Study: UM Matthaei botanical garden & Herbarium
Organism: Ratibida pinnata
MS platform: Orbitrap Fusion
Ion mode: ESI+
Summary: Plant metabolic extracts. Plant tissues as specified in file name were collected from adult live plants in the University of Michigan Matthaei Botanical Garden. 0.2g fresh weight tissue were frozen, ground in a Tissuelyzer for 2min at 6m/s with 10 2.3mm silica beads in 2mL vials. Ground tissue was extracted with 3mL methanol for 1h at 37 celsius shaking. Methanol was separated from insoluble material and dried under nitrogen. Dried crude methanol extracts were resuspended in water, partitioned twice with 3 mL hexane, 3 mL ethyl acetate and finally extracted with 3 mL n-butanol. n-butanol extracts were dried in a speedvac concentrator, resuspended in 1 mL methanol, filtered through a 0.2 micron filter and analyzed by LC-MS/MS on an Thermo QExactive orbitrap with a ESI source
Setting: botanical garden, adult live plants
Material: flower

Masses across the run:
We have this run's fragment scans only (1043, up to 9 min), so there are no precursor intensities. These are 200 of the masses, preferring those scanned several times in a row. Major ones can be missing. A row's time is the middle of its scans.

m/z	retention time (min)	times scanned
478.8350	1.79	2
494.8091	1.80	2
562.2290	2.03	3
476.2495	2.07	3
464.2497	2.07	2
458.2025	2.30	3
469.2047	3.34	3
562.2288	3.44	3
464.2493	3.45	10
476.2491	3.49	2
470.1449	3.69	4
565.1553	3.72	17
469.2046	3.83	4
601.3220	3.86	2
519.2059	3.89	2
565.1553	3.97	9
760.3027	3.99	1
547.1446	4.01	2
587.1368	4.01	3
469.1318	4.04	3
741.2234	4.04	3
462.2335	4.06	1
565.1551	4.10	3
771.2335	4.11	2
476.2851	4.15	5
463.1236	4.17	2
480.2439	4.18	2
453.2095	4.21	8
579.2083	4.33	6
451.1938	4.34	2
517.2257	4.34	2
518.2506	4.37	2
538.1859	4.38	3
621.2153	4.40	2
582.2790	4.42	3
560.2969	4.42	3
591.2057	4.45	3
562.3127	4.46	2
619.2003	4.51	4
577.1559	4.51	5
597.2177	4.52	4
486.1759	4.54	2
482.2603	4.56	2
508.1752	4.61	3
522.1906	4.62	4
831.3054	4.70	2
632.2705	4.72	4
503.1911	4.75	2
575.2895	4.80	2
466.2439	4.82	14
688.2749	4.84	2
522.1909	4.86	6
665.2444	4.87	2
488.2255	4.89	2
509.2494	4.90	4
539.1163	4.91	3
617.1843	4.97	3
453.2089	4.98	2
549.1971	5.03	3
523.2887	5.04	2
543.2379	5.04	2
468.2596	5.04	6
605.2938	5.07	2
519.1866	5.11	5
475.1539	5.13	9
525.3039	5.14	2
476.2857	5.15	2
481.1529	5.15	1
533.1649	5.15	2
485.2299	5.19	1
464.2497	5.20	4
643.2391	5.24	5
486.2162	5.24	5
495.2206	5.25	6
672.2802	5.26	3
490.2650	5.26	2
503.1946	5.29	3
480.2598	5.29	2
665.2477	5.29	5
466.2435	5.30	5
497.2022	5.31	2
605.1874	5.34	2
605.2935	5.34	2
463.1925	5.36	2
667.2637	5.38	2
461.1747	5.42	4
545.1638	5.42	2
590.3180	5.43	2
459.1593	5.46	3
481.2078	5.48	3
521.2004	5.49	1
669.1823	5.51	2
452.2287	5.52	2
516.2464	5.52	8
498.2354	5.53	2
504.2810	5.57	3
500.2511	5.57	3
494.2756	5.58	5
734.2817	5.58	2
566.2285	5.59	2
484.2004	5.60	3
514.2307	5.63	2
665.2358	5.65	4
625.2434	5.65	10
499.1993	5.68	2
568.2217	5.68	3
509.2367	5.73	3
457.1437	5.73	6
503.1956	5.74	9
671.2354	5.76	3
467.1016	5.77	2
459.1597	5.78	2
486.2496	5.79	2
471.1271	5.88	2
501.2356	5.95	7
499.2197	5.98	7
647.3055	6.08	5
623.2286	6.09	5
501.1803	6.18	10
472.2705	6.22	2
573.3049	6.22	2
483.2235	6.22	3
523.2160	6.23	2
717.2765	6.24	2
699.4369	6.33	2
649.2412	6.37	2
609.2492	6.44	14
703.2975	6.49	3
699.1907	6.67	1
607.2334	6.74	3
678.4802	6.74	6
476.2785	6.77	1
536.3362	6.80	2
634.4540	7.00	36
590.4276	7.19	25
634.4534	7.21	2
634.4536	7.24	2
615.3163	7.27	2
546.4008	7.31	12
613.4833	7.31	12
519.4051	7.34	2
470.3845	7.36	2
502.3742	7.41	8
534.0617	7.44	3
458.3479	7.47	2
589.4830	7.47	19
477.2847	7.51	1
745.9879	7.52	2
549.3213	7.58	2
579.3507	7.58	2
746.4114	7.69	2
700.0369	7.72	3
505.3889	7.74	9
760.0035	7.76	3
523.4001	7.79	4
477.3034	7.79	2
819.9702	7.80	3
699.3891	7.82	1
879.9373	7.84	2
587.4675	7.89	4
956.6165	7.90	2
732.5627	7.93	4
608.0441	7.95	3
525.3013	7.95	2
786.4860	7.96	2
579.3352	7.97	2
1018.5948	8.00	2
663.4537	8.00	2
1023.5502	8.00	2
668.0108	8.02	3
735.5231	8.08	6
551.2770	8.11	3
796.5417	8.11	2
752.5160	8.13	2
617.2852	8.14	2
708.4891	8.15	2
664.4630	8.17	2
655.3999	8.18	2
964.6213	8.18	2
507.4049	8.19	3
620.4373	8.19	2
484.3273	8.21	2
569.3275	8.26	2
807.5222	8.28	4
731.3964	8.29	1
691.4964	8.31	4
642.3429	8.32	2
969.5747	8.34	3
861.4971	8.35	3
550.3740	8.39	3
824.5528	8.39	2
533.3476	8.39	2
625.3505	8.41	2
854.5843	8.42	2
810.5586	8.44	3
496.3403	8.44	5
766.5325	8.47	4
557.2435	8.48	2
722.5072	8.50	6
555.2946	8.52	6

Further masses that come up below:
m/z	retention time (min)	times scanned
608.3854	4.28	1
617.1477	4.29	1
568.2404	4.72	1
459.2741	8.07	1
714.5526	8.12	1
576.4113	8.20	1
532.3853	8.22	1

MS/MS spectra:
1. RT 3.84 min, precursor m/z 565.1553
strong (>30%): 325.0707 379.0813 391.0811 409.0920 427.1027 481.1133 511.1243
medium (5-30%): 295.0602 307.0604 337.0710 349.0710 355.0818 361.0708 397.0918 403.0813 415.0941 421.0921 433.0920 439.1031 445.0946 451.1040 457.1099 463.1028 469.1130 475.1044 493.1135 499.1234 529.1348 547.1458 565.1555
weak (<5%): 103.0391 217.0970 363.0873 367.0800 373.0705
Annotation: Isoschaftoside, C26H28O14, [M+H]+, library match (level 2). SMILES O=c1cc(-c2ccc(O)cc2)oc2c(C3OC(CO)C(O)C(O)C3O)c(O)c(C3OCC(O)C(O)C3O)c(O)c12 The spectrum does not separate it from Schaftoside (O=c1cc(-c2ccc(O)cc2)oc2c(C3OCC(O)C(O)C3O)c(O)c(C3OC(CO)C(O)C(O)C3O)c(O)c12). Class: Flavonoids.
Peak assignments: 565.1555 C26H29O14+ (precursor); 529.1348 C26H25O12+; 511.1243 C26H23O11+; 499.1234 C25H23O11+; 493.1135 C26H21O10+; 481.1133 C25H21O10+; 475.1044 C26H19O9+; 469.1130 C24H21O10+; 463.1028 C25H19O9+; 451.1040 C24H19O9+; 445.0946 C25H17O8+; 439.1031 C23H19O9+; 433.0920 C24H17O8+; 427.1027 C22H19O9+; 421.0921 C23H17O8+; 403.0813 C23H15O7+; 397.0918 C21H17O8+; 367.0800 C20H15O7+; 355.0818 C19H15O7+; 337.0710 C19H13O6+; 325.0707 C18H13O6+; 307.0604 C18H11O5+; 295.0602 C17H11O5+

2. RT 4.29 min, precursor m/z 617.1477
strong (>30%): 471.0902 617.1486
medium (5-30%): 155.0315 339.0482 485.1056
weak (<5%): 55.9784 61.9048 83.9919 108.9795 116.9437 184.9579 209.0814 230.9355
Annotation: [M+Na]+ of C27H30O15; a weak lead is COc1c(-c2ccc(O)c(OC3OCC(O)C(O)C3O)c2)oc2cc(OC3OC(C)C(O)C(O)C3O)cc(O)c2c1=O or something close to it. (p = 0.50).
Peak assignments: 617.1486 C27H30NaO15+ (precursor); 485.1056 C22H22NaO11+; 471.0902 C21H20NaO11+; 339.0482 C16H12NaO7+; 155.0315 C5H8NaO4+

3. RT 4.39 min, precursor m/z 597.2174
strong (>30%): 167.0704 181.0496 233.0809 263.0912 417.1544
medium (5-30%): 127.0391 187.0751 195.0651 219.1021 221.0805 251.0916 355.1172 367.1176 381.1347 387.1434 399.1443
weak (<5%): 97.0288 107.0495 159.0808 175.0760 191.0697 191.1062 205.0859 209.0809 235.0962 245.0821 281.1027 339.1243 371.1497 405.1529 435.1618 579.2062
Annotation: [M+H]+ of C28H36O14; a weak lead is COc1cc(C(=O)C2COC(c3cc(OC)c(OC4OC(CO)C(O)C(O)C4O)c(OC)c3)C2CO)cc(OC)c1O or something close to it. (p = 0.52). Class: Lignan glycosides.
Peak assignments: 417.1544 C22H25O8+; 405.1529 C21H25O8+; 399.1443 C22H23O7+; 387.1434 C21H23O7+; 355.1172 C20H19O6+; 263.0912 C14H15O5+; 251.0916 C13H15O5+; 233.0809 C13H13O4+; 221.0805 C12H13O4+; 219.1021 C13H15O3+; 205.0859 C12H13O3+; 195.0651 C10H11O4+; 187.0751 C12H11O2+; 181.0496 C9H9O4+; 167.0704 C9H11O3+; 127.0391 C6H7O3+

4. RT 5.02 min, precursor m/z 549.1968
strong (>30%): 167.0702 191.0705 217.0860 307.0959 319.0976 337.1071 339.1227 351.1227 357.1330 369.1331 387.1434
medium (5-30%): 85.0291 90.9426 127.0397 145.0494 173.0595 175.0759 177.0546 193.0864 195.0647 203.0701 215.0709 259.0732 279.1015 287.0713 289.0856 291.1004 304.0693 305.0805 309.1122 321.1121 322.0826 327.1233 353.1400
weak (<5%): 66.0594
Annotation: [M+H]+ of C27H32O12; a weak lead is COc1cc(C2Oc3c(OC)cc(C=CC=O)cc3C2COC2OC(CO)C(O)C(O)C2O)cc(OC)c1O or something close to it. (p = 0.51). Class: 2-arylbenzofuran flavonoids.
Structure candidates for C27H32O12 [M+H]+, most likely first: COc1cc(C2Oc3c(OC)cc(C=CC=O)cc3C2COC2OC(CO)C(O)C(O)C2O)cc(OC)c1O: 0.29; not listed: 0.71
Peak assignments: 387.1434 C21H23O7+; 369.1331 C21H21O6+; 357.1330 C20H21O6+; 353.1400 C21H21O5+; 351.1227 C21H19O5+; 339.1227 C20H19O5+; 337.1071 C20H17O5+; 327.1233 C19H19O5+; 321.1121 C20H17O4+; 309.1122 C19H17O4+; 307.0959 C19H15O4+; 291.1004 C19H15O3+; 289.0856 C19H13O3+; 287.0713 C19H11O3+; 279.1015 C18H15O3+; 217.0860 C13H13O3+; 215.0709 C13H11O3+; 203.0701 C12H11O3+; 195.0647 C10H11O4+; 193.0864 C11H13O3+; 191.0705 C11H11O3+; 177.0546 C10H9O3+; 175.0759 C11H11O2+; 173.0595 C11H9O2+; 167.0702 C9H11O3+; 145.0494 C6H9O4+; 127.0397 C6H7O3+; 85.0291 C4H5O2+

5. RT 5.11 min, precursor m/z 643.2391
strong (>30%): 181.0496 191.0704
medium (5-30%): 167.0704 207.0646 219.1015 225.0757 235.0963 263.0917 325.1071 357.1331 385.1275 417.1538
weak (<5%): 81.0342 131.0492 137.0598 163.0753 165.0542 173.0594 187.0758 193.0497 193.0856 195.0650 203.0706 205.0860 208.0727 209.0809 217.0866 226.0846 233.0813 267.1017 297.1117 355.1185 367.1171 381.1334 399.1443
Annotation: [M+H]+ of HDPP-syringaresinol (C33H38O13); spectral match. COc1cc(C(=O)C(CO)Oc2c(OC)cc(C3OCC4C(c5cc(OC)c(O)c(OC)c5)OCC34)cc2OC)cc(OC)c1O.
Peak assignments: 417.1538 C22H25O8+; 399.1443 C22H23O7+; 385.1275 C21H21O7+; 367.1171 C21H19O6+; 357.1331 C20H21O6+; 325.1071 C19H17O5+; 297.1117 C18H17O4+; 267.1017 C17H15O3+; 263.0917 C14H15O5+; 235.0963 C13H15O4+; 233.0813 C13H13O4+; 225.0757 C11H13O5+ (*C(CO)C(=O)c1cc(OC)c(O)c(OC)c1); 219.1015 C13H15O3+; 217.0866 C13H13O3+; 209.0809 C11H13O4+; 207.0646 C11H11O4+; 205.0860 C12H13O3+; 195.0650 C10H11O4+; 193.0856 C11H13O3+; 193.0497 C10H9O4+; 191.0704 C11H11O3+; 187.0758 C12H11O2+; 181.0496 C9H9O4+ (*C(=O)c1cc(OC)c(O)c(OC)c1); 173.0594 C11H9O2+; 167.0704 C9H11O3+; 165.0542 C9H9O3+; 163.0753 C10H11O2+; 131.0492 C9H7O+

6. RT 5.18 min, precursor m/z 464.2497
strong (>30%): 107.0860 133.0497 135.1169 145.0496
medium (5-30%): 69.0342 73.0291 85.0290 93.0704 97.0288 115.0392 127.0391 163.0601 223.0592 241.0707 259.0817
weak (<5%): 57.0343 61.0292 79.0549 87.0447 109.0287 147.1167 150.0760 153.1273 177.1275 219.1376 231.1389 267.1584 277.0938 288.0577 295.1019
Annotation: Neutral formula C21H34O10 ([M+NH4]+); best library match [(1S,5R)-6,6-Dimethylbicyclo[3.1.1]hept-2-en-2-yl]methyl 6-O-alpha-L-arabinopyranosyl-beta-D-glucopyranoside, SMILES CC1(C)C2CC=C(COC3OC(COC4OCC(O)C(O)C4O)C(O)C(O)C3O)C1C2. Stereochemistry is not determined. Class: Lipids and lipid-like molecules > Prenol lipids.
Peak assignments: 295.1019 C11H19O9+; 267.1584 C15H23O4+; 259.0817 C11H15O7+; 241.0707 C11H13O6+; 231.1389 C15H19O2+; 223.0592 C11H11O5+; 219.1376 C14H19O2+; 163.0601 C6H11O5+; 153.1273 C10H17O+; 150.0760 C5H12NO4+; 147.1167 C11H15+; 145.0496 C6H9O4+; 135.1169 C10H15+; 133.0497 C5H9O4+; 127.0391 C6H7O3+; 115.0392 C5H7O3+; 107.0860 C8H11+; 97.0288 C5H5O2+; 93.0704 C7H9+; 85.0290 C4H5O2+; 79.0549 C6H7+; 73.0291 C3H5O2+; 69.0342 C4H5O+; 61.0292 C2H5O2+; 57.0343 C3H5O+

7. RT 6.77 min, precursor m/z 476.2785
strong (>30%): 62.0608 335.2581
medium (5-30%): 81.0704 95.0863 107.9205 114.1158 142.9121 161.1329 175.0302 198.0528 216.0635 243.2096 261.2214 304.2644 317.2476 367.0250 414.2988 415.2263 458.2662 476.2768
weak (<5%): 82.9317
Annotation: Fragments are those of a lysophosphatidylethanolamine. Mass fits LPE 18:3, C23H42NO7P, as [M+H]+.
Peak assignments: 476.2768 C23H43NO7P+ (precursor); 458.2662 C23H41NO6P+; 415.2263 C21H36O6P+; 335.2581 C21H35O3+; 317.2476 C21H33O2+; 304.2644 C20H34NO+; 261.2214 C18H29O+; 216.0635 C5H15NO6P+; 198.0528 C5H13NO5P+; 161.1329 C12H17+; 95.0863 C7H11+; 81.0704 C6H9+; 62.0608 C2H8NO+

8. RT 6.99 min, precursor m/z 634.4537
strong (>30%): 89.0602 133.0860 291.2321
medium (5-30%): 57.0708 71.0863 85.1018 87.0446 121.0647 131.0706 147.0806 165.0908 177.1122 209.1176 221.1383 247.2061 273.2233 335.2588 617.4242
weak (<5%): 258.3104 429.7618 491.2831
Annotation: Nonoxynol-9, C33H60O10, [M+NH4]+, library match (level 2). SMILES CCCCCCCCCc1ccc(OCCOCCOCCOCCOCCOCCOCCOCCOCCO)cc1. (Phenol ethers).
Peak assignments: 617.4242 C33H61O10+; 491.2831 C24H43O10+ (*c1ccc(OCCOCCOCCOCCOCCOCCOCCOCCOCCO)cc1); 335.2588 C21H35O3+ (*CCOCCOCCOc1ccc(CCCCCCCCC)cc1); 291.2321 C19H31O2+ (*CCOCCOc1ccc(CCCCCCCCC)cc1); 247.2061 C17H27O+ (*CCOc1ccc(CCCCCCCCC)cc1); 221.1383 C10H21O5+ (*CCOCCOCCOCCOCCO); 209.1176 C12H17O3+; 177.1122 C8H17O4+ (*CCOCCOCCOCCO); 165.0908 C10H13O2+; 147.0806 C10H11O+; 133.0860 C6H13O3+ (*CCOCCOCCO); 131.0706 C6H11O3+; 121.0647 C8H9O+; 89.0602 C4H9O2+ (*CCOCCO); 87.0446 C4H7O2+; 85.1018 C6H13+ (*CCCCCC); 71.0863 C5H11+ (*CCCCC); 57.0708 C4H9+ (*CCCC)

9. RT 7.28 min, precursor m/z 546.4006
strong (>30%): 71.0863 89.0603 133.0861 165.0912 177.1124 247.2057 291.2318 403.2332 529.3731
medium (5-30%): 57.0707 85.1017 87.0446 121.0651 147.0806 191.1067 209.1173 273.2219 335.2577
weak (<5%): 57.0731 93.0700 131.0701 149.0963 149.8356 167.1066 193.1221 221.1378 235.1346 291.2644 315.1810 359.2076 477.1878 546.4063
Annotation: [M+NH4]+ of C29H52O8; a weak lead is CCCCCCCCCc1ccc(OCCOCCOCCOCCOCCOCCOCCO)cc1 or something close to it. (p = 0.52). Class: Benzene and substituted derivatives.
Structure candidates for C29H52O8 [M+NH4]+, most likely first: CCCCCCCCCc1ccc(OCCOCCOCCOCCOCCOCCOCCO)cc1: 0.22; CCCCCCC(C)(C)c1ccc(OCCOCCOCCOCCOCCOCCOCCO)cc1: 0.18; not listed: 0.60
Peak assignments: 546.4063 C29H56NO8+ (precursor); 529.3731 C29H53O8+; 403.2332 C20H35O8+; 359.2076 C18H31O7+; 291.2318 C19H31O2+; 273.2219 C19H29O+; 247.2057 C17H27O+; 209.1173 C12H17O3+; 191.1067 C12H15O2+; 165.0912 C10H13O2+; 149.0963 C10H13O+; 147.0806 C10H11O+; 121.0651 C8H9O+; 87.0446 C4H7O2+; 85.1017 C6H13+; 71.0863 C5H11+; 57.0707 C4H9+

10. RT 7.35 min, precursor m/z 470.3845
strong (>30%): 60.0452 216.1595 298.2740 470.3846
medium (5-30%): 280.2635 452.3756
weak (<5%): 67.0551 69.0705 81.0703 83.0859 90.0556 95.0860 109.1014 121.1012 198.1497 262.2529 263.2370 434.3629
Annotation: A weak lead: Cer 27:2;O4, C27H51NO5, [M+H]+. (p = 0.57).
Peak assignments: 470.3846 C27H52NO5+ (precursor); 452.3756 C27H50NO4+; 298.2740 C18H36NO2+; 280.2635 C18H34NO+; 216.1595 C11H22NO3+; 198.1497 C11H20NO2+; 109.1014 C8H13+; 95.0860 C7H11+; 81.0703 C6H9+; 60.0452 C2H6NO+

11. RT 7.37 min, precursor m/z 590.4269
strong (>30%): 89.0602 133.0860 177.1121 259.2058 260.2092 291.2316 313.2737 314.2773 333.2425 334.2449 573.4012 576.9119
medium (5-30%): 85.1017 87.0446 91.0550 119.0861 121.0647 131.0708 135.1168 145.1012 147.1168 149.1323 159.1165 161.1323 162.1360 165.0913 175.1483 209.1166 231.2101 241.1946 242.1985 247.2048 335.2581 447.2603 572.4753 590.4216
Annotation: Likely CCCCCCCCCc1ccc(OCCOCCOCCOCCOCCOCCOCCOCCO)cc1 (C31H56O9, [M+NH4]+). (p = 0.71). Class: Phenol ethers.
Structure candidates for C31H56O9 [M+NH4]+, most likely first: CCCCCCCCCc1ccc(OCCOCCOCCOCCOCCOCCOCCOCCO)cc1: 0.71; not listed: 0.29
Peak assignments: 590.4216 C31H60NO9+ (precursor); 573.4012 C31H57O9+; 447.2603 C22H39O9+ (*c1ccc(OCCOCCOCCOCCOCCOCCOCCOCCO)cc1); 313.2737 C19H37O3+; 291.2316 C19H31O2+ (*CCOCCOc1ccc(CCCCCCCCC)cc1); 259.2058 C18H27O+; 247.2048 C17H27O+ (*CCOc1ccc(CCCCCCCCC)cc1); 241.1946 C18H25+; 231.2101 C17H27+; 209.1166 C12H17O3+; 175.1483 C13H19+; 165.0913 C10H13O2+; 161.1323 C12H17+; 159.1165 C12H15+; 149.1323 C11H17+; 147.1168 C11H15+; 145.1012 C11H13+; 135.1168 C10H15+; 131.0708 C6H11O3+; 121.0647 C8H9O+; 119.0861 C9H11+; 91.0550 C7H7+ benzyl/tropylium; 87.0446 C4H7O2+; 85.1017 C6H13+ (*CCCCCC)

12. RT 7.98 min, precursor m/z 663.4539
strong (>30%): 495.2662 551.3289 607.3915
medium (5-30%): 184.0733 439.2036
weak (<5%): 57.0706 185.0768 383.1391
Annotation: C42H63O4P, seen as [M+H]+. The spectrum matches Tris(2,4-di-tert-butylphenyl)phosphate, CC(C)(C)c1ccc(OP(=O)(Oc2ccc(C(C)(C)C)cc2C(C)(C)C)Oc2ccc(C(C)(C)C)cc2C(C)(C)C)c(C(C)(C)C)c1 (MSI level 2). (Organic phosphoric acids and derivatives).
Peak assignments: 607.3915 C38H56O4P+; 551.3289 C34H48O4P+; 495.2662 C30H40O4P+; 439.2036 C26H32O4P+; 383.1391 C22H24O4P+

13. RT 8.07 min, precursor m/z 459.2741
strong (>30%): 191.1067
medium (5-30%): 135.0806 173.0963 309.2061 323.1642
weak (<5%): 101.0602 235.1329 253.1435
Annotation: Likely CCCCOCCOCC(O)COc1ccc(C(C)(C)c2ccc(OCC3CO3)cc2)cc1 (C27H38O6, [M+H]+). (p = 0.71). Class: Benzene and substituted derivatives.
Structure candidates for C27H38O6 [M+H]+, most likely first: CCCCOCCOCC(O)COc1ccc(C(C)(C)c2ccc(OCC3CO3)cc2)cc1: 0.71; not listed: 0.29
Peak assignments: 309.2061 C18H29O4+ (*C(C)(C)c1ccc(OCC(O)COCCOCCCC)cc1); 191.1067 C12H15O2+ (*C(C)(C)c1ccc(OCC2CO2)cc1); 173.0963 C12H13O+; 135.0806 C9H11O+

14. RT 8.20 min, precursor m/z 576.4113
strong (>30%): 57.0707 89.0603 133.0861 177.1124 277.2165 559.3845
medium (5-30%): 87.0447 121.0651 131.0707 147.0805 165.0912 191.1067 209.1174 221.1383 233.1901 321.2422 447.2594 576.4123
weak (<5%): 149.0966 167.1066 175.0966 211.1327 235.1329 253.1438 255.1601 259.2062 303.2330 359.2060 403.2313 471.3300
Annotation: [M+NH4]+ of C30H54O9; best candidate, uncertain: Anapoe-X-114, CC(C)(C)CC(C)(C)c1ccc(OCCOCCOCCOCCOCCOCCOCCOCCO)cc1. (p = 0.54).
Structure candidates for C30H54O9 [M+NH4]+, most likely first: Anapoe-X-114, CC(C)(C)CC(C)(C)c1ccc(OCCOCCOCCOCCOCCOCCOCCOCCO)cc1: 0.54; CCCCCCCCc1ccc(OCCOCCOCCOCCOCCOCCOCCOCCO)cc1: 0.11; not listed: 0.35
Peak assignments: 576.4123 C30H58NO9+ (precursor); 559.3845 C30H55O9+; 447.2594 C22H39O9+; 277.2165 C18H29O2+; 259.2062 C18H27O+; 235.1329 C14H19O3+; 233.1901 C16H25O+; 221.1383 C10H21O5+; 209.1174 C12H17O3+; 191.1067 C12H15O2+; 177.1124 C8H17O4+; 167.1066 C10H15O2+; 165.0912 C10H13O2+; 147.0805 C10H11O+; 133.0861 C6H13O3+; 131.0707 C6H11O3+; 121.0651 C8H9O+; 89.0603 C4H9O2+; 87.0447 C4H7O2+; 57.0707 C4H9+

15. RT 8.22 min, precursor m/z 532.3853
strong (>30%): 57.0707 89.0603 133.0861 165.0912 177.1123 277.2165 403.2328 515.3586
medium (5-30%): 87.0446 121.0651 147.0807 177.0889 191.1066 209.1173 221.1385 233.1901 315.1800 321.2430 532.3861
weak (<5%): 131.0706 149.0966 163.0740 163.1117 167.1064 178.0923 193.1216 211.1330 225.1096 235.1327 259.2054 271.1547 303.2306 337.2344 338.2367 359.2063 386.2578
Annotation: Likely CC(C)(C)CC(C)(C)c1ccc(OCCOCCOCCOCCOCCOCCOCCO)cc1 (C28H50O8, [M+NH4]+). (p = 0.79). Class: Benzene and substituted derivatives.
Structure candidates for C28H50O8 [M+NH4]+, most likely first: CC(C)(C)CC(C)(C)c1ccc(OCCOCCOCCOCCOCCOCCOCCO)cc1: 0.79; not listed: 0.21
Peak assignments: 532.3861 C28H54NO8+ (precursor); 515.3586 C28H51O8+; 403.2328 C20H35O8+ (*c1ccc(OCCOCCOCCOCCOCCOCCOCCO)cc1); 359.2063 C18H31O7+; 315.1800 C16H27O6+; 277.2165 C18H29O2+ (*CCOCCOc1ccc(C(C)(C)CC(C)(C)C)cc1); 233.1901 C16H25O+ (*CCOc1ccc(C(C)(C)CC(C)(C)C)cc1); 209.1173 C12H17O3+; 191.1066 C12H15O2+; 165.0912 C10H13O2+; 147.0807 C10H11O+; 121.0651 C8H9O+; 87.0446 C4H7O2+; 57.0707 C4H9+ (*C(C)(C)C)

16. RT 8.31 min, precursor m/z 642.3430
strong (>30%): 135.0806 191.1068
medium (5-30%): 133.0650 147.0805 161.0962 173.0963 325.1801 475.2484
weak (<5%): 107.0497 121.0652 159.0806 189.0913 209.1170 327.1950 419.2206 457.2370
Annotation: Likely CC(C)(c1ccc(OCC(O)COc2ccc(C(C)(C)c3ccc(OCC4CO4)cc3)cc2)cc1)c1ccc(OCC2CO2)cc1 (C39H44O7, [M+NH4]+). (p = 0.70). Class: Benzene and substituted derivatives.
Structure candidates for C39H44O7 [M+NH4]+, most likely first: CC(C)(c1ccc(OCC(O)COc2ccc(C(C)(C)c3ccc(OCC4CO4)cc3)cc2)cc1)c1ccc(OCC2CO2)cc1: 0.70; not listed: 0.30
Peak assignments: 475.2484 C30H35O5+; 325.1801 C21H25O3+; 191.1068 C12H15O2+ (*C(C)(C)c1ccc(OCC2CO2)cc1); 189.0913 C12H13O2+; 173.0963 C12H13O+; 161.0962 C11H13O+; 159.0806 C11H11O+; 147.0805 C10H11O+; 135.0806 C9H11O+; 133.0650 C9H9O+; 107.0497 C7H7O+

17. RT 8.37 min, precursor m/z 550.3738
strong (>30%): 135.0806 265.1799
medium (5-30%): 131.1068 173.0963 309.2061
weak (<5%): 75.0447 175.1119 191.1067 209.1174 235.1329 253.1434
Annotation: [M+NH4]+ of C31H48O7; best candidate, uncertain: CCCCOCCOCC(O)COc1ccc(C(C)(C)c2ccc(OCC(O)COCCCC)cc2)cc1. (p = 0.65). Class: Benzene and substituted derivatives.
Structure candidates for C31H48O7 [M+NH4]+, most likely first: CCCCOCCOCC(O)COc1ccc(C(C)(C)c2ccc(OCC(O)COCCCC)cc2)cc1: 0.65; CC(C)COCCOCC(O)COc1ccc(C(C)(C)c2ccc(OCC(O)COCC(C)C)cc2)cc1 (in silico): 0.03; not listed: 0.32
Peak assignments: 309.2061 C18H29O4+; 265.1799 C16H25O3+; 253.1434 C14H21O4+; 173.0963 C12H13O+; 135.0806 C9H11O+; 131.1068 C7H15O2+

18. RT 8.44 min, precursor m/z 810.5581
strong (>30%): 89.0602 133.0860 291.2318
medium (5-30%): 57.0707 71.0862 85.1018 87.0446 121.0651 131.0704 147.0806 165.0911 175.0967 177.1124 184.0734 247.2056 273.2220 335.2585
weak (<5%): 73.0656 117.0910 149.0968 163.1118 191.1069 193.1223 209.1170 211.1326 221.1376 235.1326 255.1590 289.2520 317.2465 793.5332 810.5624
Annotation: [M+NH4]+ of C41H76O14; a weak lead is CCCCCCCCCc1ccc(OCCOCCOCCOCCOCCOCCOCCOCCOCCOCCOCCOCCOCCO)cc1 or something close to it. (p = 0.52).
Structure candidates for C41H76O14 [M+NH4]+, most likely first: CCCCCCCCCc1ccc(OCCOCCOCCOCCOCCOCCOCCOCCOCCOCCOCCOCCOCCO)cc1: 0.23; CCCCCCC(C)(C)c1ccc(OCCOCCOCCOCCOCCOCCOCCOCCOCCOCCOCCOCCOCCO)cc1: 0.05; CCC(C)CCC(CC)c1ccc(OCCOCCOCCOCCOCCOCCOCCOCCOCCOCCOCCOCCOCCO)cc1: 0.05; CCCCCC(C)(CC)c1ccc(OCCOCCOCCOCCOCCOCCOCCOCCOCCOCCOCCOCCOCCO)cc1: 0.03; not listed: 0.64
Peak assignments: 810.5624 C41H80NO14+ (precursor); 335.2585 C21H35O3+; 291.2318 C19H31O2+; 273.2220 C19H29O+; 247.2056 C17H27O+; 221.1376 C10H21O5+; 177.1124 C8H17O4+; 175.0967 C8H15O4+; 165.0911 C10H13O2+; 149.0968 C10H13O+; 147.0806 C10H11O+; 133.0860 C6H13O3+; 131.0704 C6H11O3+; 121.0651 C8H9O+; 89.0602 C4H9O2+; 87.0446 C4H7O2+; 85.1018 C6H13+; 71.0862 C5H11+; 57.0707 C4H9+

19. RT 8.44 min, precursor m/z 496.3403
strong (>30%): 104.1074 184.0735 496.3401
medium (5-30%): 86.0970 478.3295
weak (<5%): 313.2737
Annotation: LPC 16:0, C24H50NO7P, [M+H]+; lysophosphatidylcholine by its class-specific fragments.
Peak assignments: 496.3401 C24H51NO7P+ (precursor); 478.3295 C24H49NO6P+; 184.0735 C5H15NO4P+; 104.1074 C5H14NO+; 86.0970 C5H12N+

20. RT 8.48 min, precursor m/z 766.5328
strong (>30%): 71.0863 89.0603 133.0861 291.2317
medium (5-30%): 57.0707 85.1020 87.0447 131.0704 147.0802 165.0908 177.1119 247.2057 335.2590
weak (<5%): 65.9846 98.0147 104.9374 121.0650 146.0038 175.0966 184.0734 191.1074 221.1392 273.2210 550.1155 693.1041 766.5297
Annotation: [M+NH4]+ of C39H72O13; a weak lead is CCCCCCCCCc1ccc(OCCOCCOCCOCCOCCOCCOCCOCCOCCOCCOCCOCCO)cc1 or something close to it. (p = 0.53). Class: Phenol ethers.
Structure candidates for C39H72O13 [M+NH4]+, most likely first: CCCCCCCCCc1ccc(OCCOCCOCCOCCOCCOCCOCCOCCOCCOCCOCCOCCO)cc1: 0.34; CCCCCCC(C)(C)c1ccc(OCCOCCOCCOCCOCCOCCOCCOCCOCCOCCOCCOCCO)cc1: 0.10; CCC(C)CCC(CC)c1ccc(OCCOCCOCCOCCOCCOCCOCCOCCOCCOCCOCCOCCO)cc1: 0.06; CCCCC(CCCC)c1ccc(OCCOCCOCCOCCOCCOCCOCCOCCOCCOCCOCCOCCO)cc1: 0.03; not listed: 0.47
Peak assignments: 766.5297 C39H76NO13+ (precursor); 335.2590 C21H35O3+; 291.2317 C19H31O2+; 247.2057 C17H27O+; 221.1392 C10H21O5+; 177.1119 C8H17O4+; 165.0908 C10H13O2+; 147.0802 C10H11O+; 133.0861 C6H13O3+; 131.0704 C6H11O3+; 89.0603 C4H9O2+; 87.0447 C4H7O2+; 85.1020 C6H13+; 71.0863 C5H11+; 57.0707 C4H9+

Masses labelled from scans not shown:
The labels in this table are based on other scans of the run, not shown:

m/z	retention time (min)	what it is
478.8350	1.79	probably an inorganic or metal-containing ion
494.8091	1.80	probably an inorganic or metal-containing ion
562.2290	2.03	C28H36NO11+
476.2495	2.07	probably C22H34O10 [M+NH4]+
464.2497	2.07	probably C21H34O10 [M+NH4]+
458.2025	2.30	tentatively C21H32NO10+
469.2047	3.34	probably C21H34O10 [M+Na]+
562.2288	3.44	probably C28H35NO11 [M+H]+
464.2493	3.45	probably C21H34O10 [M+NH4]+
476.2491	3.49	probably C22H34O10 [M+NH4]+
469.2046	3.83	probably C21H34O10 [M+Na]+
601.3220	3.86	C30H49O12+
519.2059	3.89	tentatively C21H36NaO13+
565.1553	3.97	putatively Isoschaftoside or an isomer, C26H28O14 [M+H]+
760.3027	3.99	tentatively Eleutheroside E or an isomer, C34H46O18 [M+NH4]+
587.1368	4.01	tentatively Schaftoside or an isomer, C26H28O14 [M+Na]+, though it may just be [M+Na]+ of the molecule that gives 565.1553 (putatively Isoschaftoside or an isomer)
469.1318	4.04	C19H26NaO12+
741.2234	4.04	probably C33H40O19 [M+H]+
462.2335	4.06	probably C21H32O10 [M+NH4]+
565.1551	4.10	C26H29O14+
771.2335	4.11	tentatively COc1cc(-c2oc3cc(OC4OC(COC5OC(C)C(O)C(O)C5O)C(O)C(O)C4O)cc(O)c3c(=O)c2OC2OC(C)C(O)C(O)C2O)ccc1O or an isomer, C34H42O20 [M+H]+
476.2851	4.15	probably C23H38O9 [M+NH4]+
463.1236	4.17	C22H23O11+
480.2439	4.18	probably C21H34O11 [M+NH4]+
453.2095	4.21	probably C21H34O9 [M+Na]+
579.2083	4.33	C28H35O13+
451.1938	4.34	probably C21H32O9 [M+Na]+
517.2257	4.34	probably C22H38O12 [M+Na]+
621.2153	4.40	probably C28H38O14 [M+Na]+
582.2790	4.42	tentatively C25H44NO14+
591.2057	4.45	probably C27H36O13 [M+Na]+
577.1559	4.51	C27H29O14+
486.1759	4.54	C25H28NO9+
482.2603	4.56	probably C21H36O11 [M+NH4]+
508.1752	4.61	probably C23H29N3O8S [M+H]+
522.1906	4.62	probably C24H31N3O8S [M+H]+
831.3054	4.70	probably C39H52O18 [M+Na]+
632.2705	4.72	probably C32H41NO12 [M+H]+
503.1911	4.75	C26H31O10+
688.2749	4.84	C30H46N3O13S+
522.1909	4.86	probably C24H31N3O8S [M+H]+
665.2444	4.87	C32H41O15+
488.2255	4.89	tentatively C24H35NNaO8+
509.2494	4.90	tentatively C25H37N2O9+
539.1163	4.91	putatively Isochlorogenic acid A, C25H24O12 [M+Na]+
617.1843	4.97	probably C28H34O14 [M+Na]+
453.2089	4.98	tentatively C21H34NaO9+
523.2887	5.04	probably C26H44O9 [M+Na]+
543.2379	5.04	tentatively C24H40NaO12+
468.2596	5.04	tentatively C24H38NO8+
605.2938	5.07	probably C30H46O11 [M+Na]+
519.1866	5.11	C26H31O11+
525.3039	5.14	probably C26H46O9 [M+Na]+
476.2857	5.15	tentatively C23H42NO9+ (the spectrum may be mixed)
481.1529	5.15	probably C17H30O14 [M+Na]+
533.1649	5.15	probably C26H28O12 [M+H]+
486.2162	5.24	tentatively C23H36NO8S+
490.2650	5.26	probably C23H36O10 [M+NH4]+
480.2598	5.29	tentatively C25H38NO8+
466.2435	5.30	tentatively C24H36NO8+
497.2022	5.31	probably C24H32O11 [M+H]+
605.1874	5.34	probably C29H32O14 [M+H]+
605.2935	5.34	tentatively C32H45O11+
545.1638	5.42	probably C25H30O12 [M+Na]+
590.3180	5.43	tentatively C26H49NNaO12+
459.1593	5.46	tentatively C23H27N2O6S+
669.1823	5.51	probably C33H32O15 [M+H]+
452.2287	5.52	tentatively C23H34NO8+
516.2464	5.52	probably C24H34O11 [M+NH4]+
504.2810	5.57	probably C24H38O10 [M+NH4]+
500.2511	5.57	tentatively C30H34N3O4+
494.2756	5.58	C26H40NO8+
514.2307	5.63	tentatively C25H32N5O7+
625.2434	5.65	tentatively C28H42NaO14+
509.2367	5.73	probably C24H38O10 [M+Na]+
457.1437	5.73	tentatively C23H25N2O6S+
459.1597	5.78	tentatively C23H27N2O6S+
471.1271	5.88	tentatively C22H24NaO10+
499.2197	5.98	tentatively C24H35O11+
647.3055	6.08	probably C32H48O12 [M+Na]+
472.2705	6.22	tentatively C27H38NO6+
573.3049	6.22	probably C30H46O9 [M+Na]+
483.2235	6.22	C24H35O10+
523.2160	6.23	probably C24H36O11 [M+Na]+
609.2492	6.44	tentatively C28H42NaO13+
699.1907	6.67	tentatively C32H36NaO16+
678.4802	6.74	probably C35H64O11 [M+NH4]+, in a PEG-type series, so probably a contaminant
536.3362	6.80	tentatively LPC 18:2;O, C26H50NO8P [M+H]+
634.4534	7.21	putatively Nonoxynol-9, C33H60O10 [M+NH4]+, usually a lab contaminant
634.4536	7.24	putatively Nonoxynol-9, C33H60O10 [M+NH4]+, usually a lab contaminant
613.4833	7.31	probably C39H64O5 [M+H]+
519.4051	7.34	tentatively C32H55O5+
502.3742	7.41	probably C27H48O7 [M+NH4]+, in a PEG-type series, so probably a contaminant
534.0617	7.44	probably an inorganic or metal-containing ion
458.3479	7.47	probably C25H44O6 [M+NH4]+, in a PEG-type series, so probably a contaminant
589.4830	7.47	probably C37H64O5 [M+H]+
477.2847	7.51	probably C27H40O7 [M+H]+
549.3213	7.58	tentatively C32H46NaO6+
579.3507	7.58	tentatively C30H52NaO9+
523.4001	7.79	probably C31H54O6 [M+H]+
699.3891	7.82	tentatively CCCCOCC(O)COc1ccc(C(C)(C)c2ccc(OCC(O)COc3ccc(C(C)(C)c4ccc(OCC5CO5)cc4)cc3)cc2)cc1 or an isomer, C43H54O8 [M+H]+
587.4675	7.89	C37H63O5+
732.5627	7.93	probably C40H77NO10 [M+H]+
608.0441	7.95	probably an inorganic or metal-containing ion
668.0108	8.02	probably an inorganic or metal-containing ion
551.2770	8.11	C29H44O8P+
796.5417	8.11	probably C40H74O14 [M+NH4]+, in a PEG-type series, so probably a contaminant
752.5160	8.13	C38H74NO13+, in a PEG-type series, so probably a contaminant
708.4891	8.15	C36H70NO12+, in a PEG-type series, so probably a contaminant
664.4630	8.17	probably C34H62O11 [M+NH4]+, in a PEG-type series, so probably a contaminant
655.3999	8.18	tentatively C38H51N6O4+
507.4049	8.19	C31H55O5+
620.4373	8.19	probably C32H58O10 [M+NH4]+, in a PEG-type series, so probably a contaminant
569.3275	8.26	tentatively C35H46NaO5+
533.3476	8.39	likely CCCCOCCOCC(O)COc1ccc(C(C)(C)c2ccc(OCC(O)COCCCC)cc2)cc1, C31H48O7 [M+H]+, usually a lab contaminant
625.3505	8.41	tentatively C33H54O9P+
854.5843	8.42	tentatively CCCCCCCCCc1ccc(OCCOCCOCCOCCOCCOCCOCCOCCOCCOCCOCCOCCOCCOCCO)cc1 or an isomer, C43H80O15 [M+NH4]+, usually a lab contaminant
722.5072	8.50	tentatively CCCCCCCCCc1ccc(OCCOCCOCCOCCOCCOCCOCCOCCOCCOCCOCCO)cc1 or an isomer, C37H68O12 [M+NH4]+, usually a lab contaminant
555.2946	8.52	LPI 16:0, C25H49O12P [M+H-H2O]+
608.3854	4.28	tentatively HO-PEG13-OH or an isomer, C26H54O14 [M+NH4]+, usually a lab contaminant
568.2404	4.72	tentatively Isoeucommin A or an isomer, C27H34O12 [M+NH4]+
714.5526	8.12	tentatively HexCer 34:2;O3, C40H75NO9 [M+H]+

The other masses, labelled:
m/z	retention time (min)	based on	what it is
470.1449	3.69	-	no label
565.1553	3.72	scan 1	putatively Isoschaftoside or an isomer, C26H28O14 [M+H]+
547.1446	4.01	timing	probably [M+H-H2O]+ of the molecule that gives 565.1553 (putatively Isoschaftoside or an isomer)
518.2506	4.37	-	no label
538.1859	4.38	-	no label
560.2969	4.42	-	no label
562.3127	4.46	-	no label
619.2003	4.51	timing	probably [M+Na]+ of the molecule that gives 597.2177 (C28H36O14)
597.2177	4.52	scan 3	tentatively COc1cc(C(=O)C2COC(c3cc(OC)c(OC4OC(CO)C(O)C(O)C4O)c(OC)c3)C2CO)cc(OC)c1O or an isomer, C28H36O14 [M+H]+
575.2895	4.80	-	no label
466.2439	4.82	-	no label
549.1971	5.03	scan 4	tentatively COc1cc(C2Oc3c(OC)cc(C=CC=O)cc3C2COC2OC(CO)C(O)C(O)C2O)cc(OC)c1O or an isomer, C27H32O12 [M+H]+
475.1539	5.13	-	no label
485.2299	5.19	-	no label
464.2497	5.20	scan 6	putatively [(1S,5R)-6,6-Dimethylbicyclo[3.1.1]hept-2-en-2-yl]methyl 6-O-alpha-L-arabinopyranosyl-beta-D-glucopyranoside or an isomer, C21H34O10 [M+NH4]+
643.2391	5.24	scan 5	putatively HDPP-syringaresinol, C33H38O13 [M+H]+
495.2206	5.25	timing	probably [M+Na]+ of the molecule that gives 490.2650 (C23H36O10)
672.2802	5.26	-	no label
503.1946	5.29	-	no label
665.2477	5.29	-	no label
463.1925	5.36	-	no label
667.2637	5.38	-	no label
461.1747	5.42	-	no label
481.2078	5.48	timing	probably [M+H-H2O]+ of the molecule that gives 516.2464 (C24H34O11)
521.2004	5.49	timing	probably [M+Na]+ of the molecule that gives 516.2464 (C24H34O11)
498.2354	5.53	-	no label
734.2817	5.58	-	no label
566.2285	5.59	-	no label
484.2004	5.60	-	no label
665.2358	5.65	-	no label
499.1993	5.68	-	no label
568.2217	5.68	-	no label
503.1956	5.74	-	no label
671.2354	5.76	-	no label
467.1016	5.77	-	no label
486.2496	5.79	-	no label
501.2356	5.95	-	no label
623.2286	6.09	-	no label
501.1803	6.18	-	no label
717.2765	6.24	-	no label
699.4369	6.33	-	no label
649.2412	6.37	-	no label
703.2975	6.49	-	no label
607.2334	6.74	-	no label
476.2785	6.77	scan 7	LPE 18:3, C23H42NO7P [M+H]+
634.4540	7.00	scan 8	putatively Nonoxynol-9, C33H60O10 [M+NH4]+, usually a lab contaminant
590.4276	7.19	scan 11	likely CCCCCCCCCc1ccc(OCCOCCOCCOCCOCCOCCOCCOCCO)cc1, C31H56O9 [M+NH4]+, usually a lab contaminant
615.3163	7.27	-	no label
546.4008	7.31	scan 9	tentatively CCCCCCCCCc1ccc(OCCOCCOCCOCCOCCOCCOCCO)cc1 or an isomer, C29H52O8 [M+NH4]+, usually a lab contaminant
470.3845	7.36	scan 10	tentatively Cer 27:2;O4, C27H51NO5 [M+H]+
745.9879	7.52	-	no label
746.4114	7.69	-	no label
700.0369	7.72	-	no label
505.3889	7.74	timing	probably [M+H-H2O]+ of the molecule that gives 523.4001 (C31H54O6)
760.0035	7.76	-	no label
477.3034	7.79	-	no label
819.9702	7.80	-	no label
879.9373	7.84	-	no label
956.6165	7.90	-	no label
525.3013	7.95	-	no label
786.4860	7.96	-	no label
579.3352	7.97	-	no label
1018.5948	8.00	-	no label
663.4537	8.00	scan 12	putatively Tris(2,4-di-tert-butylphenyl)phosphate, C42H63O4P [M+H]+, usually a lab contaminant
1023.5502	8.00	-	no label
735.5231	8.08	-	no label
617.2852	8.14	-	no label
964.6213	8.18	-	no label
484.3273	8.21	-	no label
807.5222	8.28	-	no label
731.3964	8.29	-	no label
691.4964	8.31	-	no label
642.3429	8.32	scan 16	likely CC(C)(c1ccc(OCC(O)COc2ccc(C(C)(C)c3ccc(OCC4CO4)cc3)cc2)cc1)c1ccc(OCC2CO2)cc1, C39H44O7 [M+NH4]+, usually a lab contaminant
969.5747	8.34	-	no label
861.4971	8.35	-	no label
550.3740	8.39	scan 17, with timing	probably [M+NH4]+ of the molecule that gives 533.3476 (C31H48O7), usually a lab contaminant
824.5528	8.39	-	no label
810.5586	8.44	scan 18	tentatively CCCCCCCCCc1ccc(OCCOCCOCCOCCOCCOCCOCCOCCOCCOCCOCCOCCOCCO)cc1 or an isomer, C41H76O14 [M+NH4]+, usually a lab contaminant
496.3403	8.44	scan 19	LPC 16:0, C24H50NO7P [M+H]+
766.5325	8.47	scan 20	tentatively CCCCCCCCCc1ccc(OCCOCCOCCOCCOCCOCCOCCOCCOCCOCCOCCOCCO)cc1 or an isomer, C39H72O13 [M+NH4]+, usually a lab contaminant
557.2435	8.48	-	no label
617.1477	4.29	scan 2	tentatively COc1c(-c2ccc(O)c(OC3OCC(O)C(O)C3O)c2)oc2cc(OC3OC(C)C(O)C(O)C3O)cc(O)c2c1=O or an isomer, C27H30O15 [M+Na]+
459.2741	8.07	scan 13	likely CCCCOCCOCC(O)COc1ccc(C(C)(C)c2ccc(OCC3CO3)cc2)cc1, C27H38O6 [M+H]+, usually a lab contaminant
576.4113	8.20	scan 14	tentatively Anapoe-X-114, C30H54O9 [M+NH4]+, usually a lab contaminant
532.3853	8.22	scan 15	likely CC(C)(C)CC(C)(C)c1ccc(OCCOCCOCCOCCOCCOCCOCCO)cc1, C28H50O8 [M+NH4]+, usually a lab contaminant

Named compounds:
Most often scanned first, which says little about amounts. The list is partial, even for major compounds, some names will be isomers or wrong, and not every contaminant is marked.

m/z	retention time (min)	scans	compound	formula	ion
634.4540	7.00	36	putatively Nonoxynol-9, usually a lab contaminant	C33H60O10	[M+NH4]+
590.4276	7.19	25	likely CCCCCCCCCc1ccc(OCCOCCOCCOCCOCCOCCOCCOCCO)cc1, usually a lab contaminant	C31H56O9	[M+NH4]+
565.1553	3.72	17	putatively Isoschaftoside or an isomer	C26H28O14	[M+H]+
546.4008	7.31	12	tentatively CCCCCCCCCc1ccc(OCCOCCOCCOCCOCCOCCOCCO)cc1 or an isomer, usually a lab contaminant	C29H52O8	[M+NH4]+
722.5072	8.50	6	tentatively CCCCCCCCCc1ccc(OCCOCCOCCOCCOCCOCCOCCOCCOCCOCCOCCO)cc1 or an isomer, usually a lab contaminant	C37H68O12	[M+NH4]+
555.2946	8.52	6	LPI 16:0	C25H49O12P	[M+H-H2O]+
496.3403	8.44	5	LPC 16:0	C24H50NO7P	[M+H]+
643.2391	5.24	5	putatively HDPP-syringaresinol	C33H38O13	[M+H]+
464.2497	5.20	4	putatively [(1S,5R)-6,6-Dimethylbicyclo[3.1.1]hept-2-en-2-yl]methyl 6-O-alpha-L-arabinopyranosyl-beta-D-glucopyranoside or an isomer	C21H34O10	[M+NH4]+
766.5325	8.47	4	tentatively CCCCCCCCCc1ccc(OCCOCCOCCOCCOCCOCCOCCOCCOCCOCCOCCOCCO)cc1 or an isomer, usually a lab contaminant	C39H72O13	[M+NH4]+
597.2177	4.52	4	tentatively COc1cc(C(=O)C2COC(c3cc(OC)c(OC4OC(CO)C(O)C(O)C4O)c(OC)c3)C2CO)cc(OC)c1O or an isomer	C28H36O14	[M+H]+
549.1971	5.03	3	tentatively COc1cc(C2Oc3c(OC)cc(C=CC=O)cc3C2COC2OC(CO)C(O)C(O)C2O)cc(OC)c1O or an isomer	C27H32O12	[M+H]+
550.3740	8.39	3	likely CCCCOCCOCC(O)COc1ccc(C(C)(C)c2ccc(OCC(O)COCCCC)cc2)cc1, usually a lab contaminant	C31H48O7	probably [M+NH4]+
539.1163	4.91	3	putatively Isochlorogenic acid A	C25H24O12	[M+Na]+
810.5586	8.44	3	tentatively CCCCCCCCCc1ccc(OCCOCCOCCOCCOCCOCCOCCOCCOCCOCCOCCOCCOCCO)cc1 or an isomer, usually a lab contaminant	C41H76O14	[M+NH4]+
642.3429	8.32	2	likely CC(C)(c1ccc(OCC(O)COc2ccc(C(C)(C)c3ccc(OCC4CO4)cc3)cc2)cc1)c1ccc(OCC2CO2)cc1, usually a lab contaminant	C39H44O7	[M+NH4]+
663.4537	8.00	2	putatively Tris(2,4-di-tert-butylphenyl)phosphate, usually a lab contaminant	C42H63O4P	[M+H]+
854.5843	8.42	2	tentatively CCCCCCCCCc1ccc(OCCOCCOCCOCCOCCOCCOCCOCCOCCOCCOCCOCCOCCOCCO)cc1 or an isomer, usually a lab contaminant	C43H80O15	[M+NH4]+
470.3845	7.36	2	tentatively Cer 27:2;O4	C27H51NO5	[M+H]+
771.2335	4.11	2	tentatively COc1cc(-c2oc3cc(OC4OC(COC5OC(C)C(O)C(O)C5O)C(O)C(O)C4O)cc(O)c3c(=O)c2OC2OC(C)C(O)C(O)C2O)ccc1O or an isomer	C34H42O20	[M+H]+
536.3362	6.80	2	tentatively LPC 18:2;O	C26H50NO8P	[M+H]+
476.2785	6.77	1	LPE 18:3	C23H42NO7P	[M+H]+
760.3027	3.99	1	tentatively Eleutheroside E or an isomer	C34H46O18	[M+NH4]+
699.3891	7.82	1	tentatively CCCCOCC(O)COc1ccc(C(C)(C)c2ccc(OCC(O)COc3ccc(C(C)(C)c4ccc(OCC5CO5)cc4)cc3)cc2)cc1 or an isomer	C43H54O8	[M+H]+
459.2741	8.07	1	likely CCCCOCCOCC(O)COc1ccc(C(C)(C)c2ccc(OCC3CO3)cc2)cc1, usually a lab contaminant	C27H38O6	[M+H]+
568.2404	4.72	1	tentatively Isoeucommin A or an isomer	C27H34O12	[M+NH4]+
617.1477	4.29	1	tentatively COc1c(-c2ccc(O)c(OC3OCC(O)C(O)C3O)c2)oc2cc(OC3OC(C)C(O)C(O)C3O)cc(O)c2c1=O or an isomer	C27H30O15	[M+Na]+
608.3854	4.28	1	tentatively HO-PEG13-OH or an isomer, usually a lab contaminant	C26H54O14	[M+NH4]+
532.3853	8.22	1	likely CC(C)(C)CC(C)(C)c1ccc(OCCOCCOCCOCCOCCOCCOCCO)cc1, usually a lab contaminant	C28H50O8	[M+NH4]+
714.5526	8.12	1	tentatively HexCer 34:2;O3	C40H75NO9	[M+H]+
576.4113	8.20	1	tentatively Anapoe-X-114, usually a lab contaminant	C30H54O9	[M+NH4]+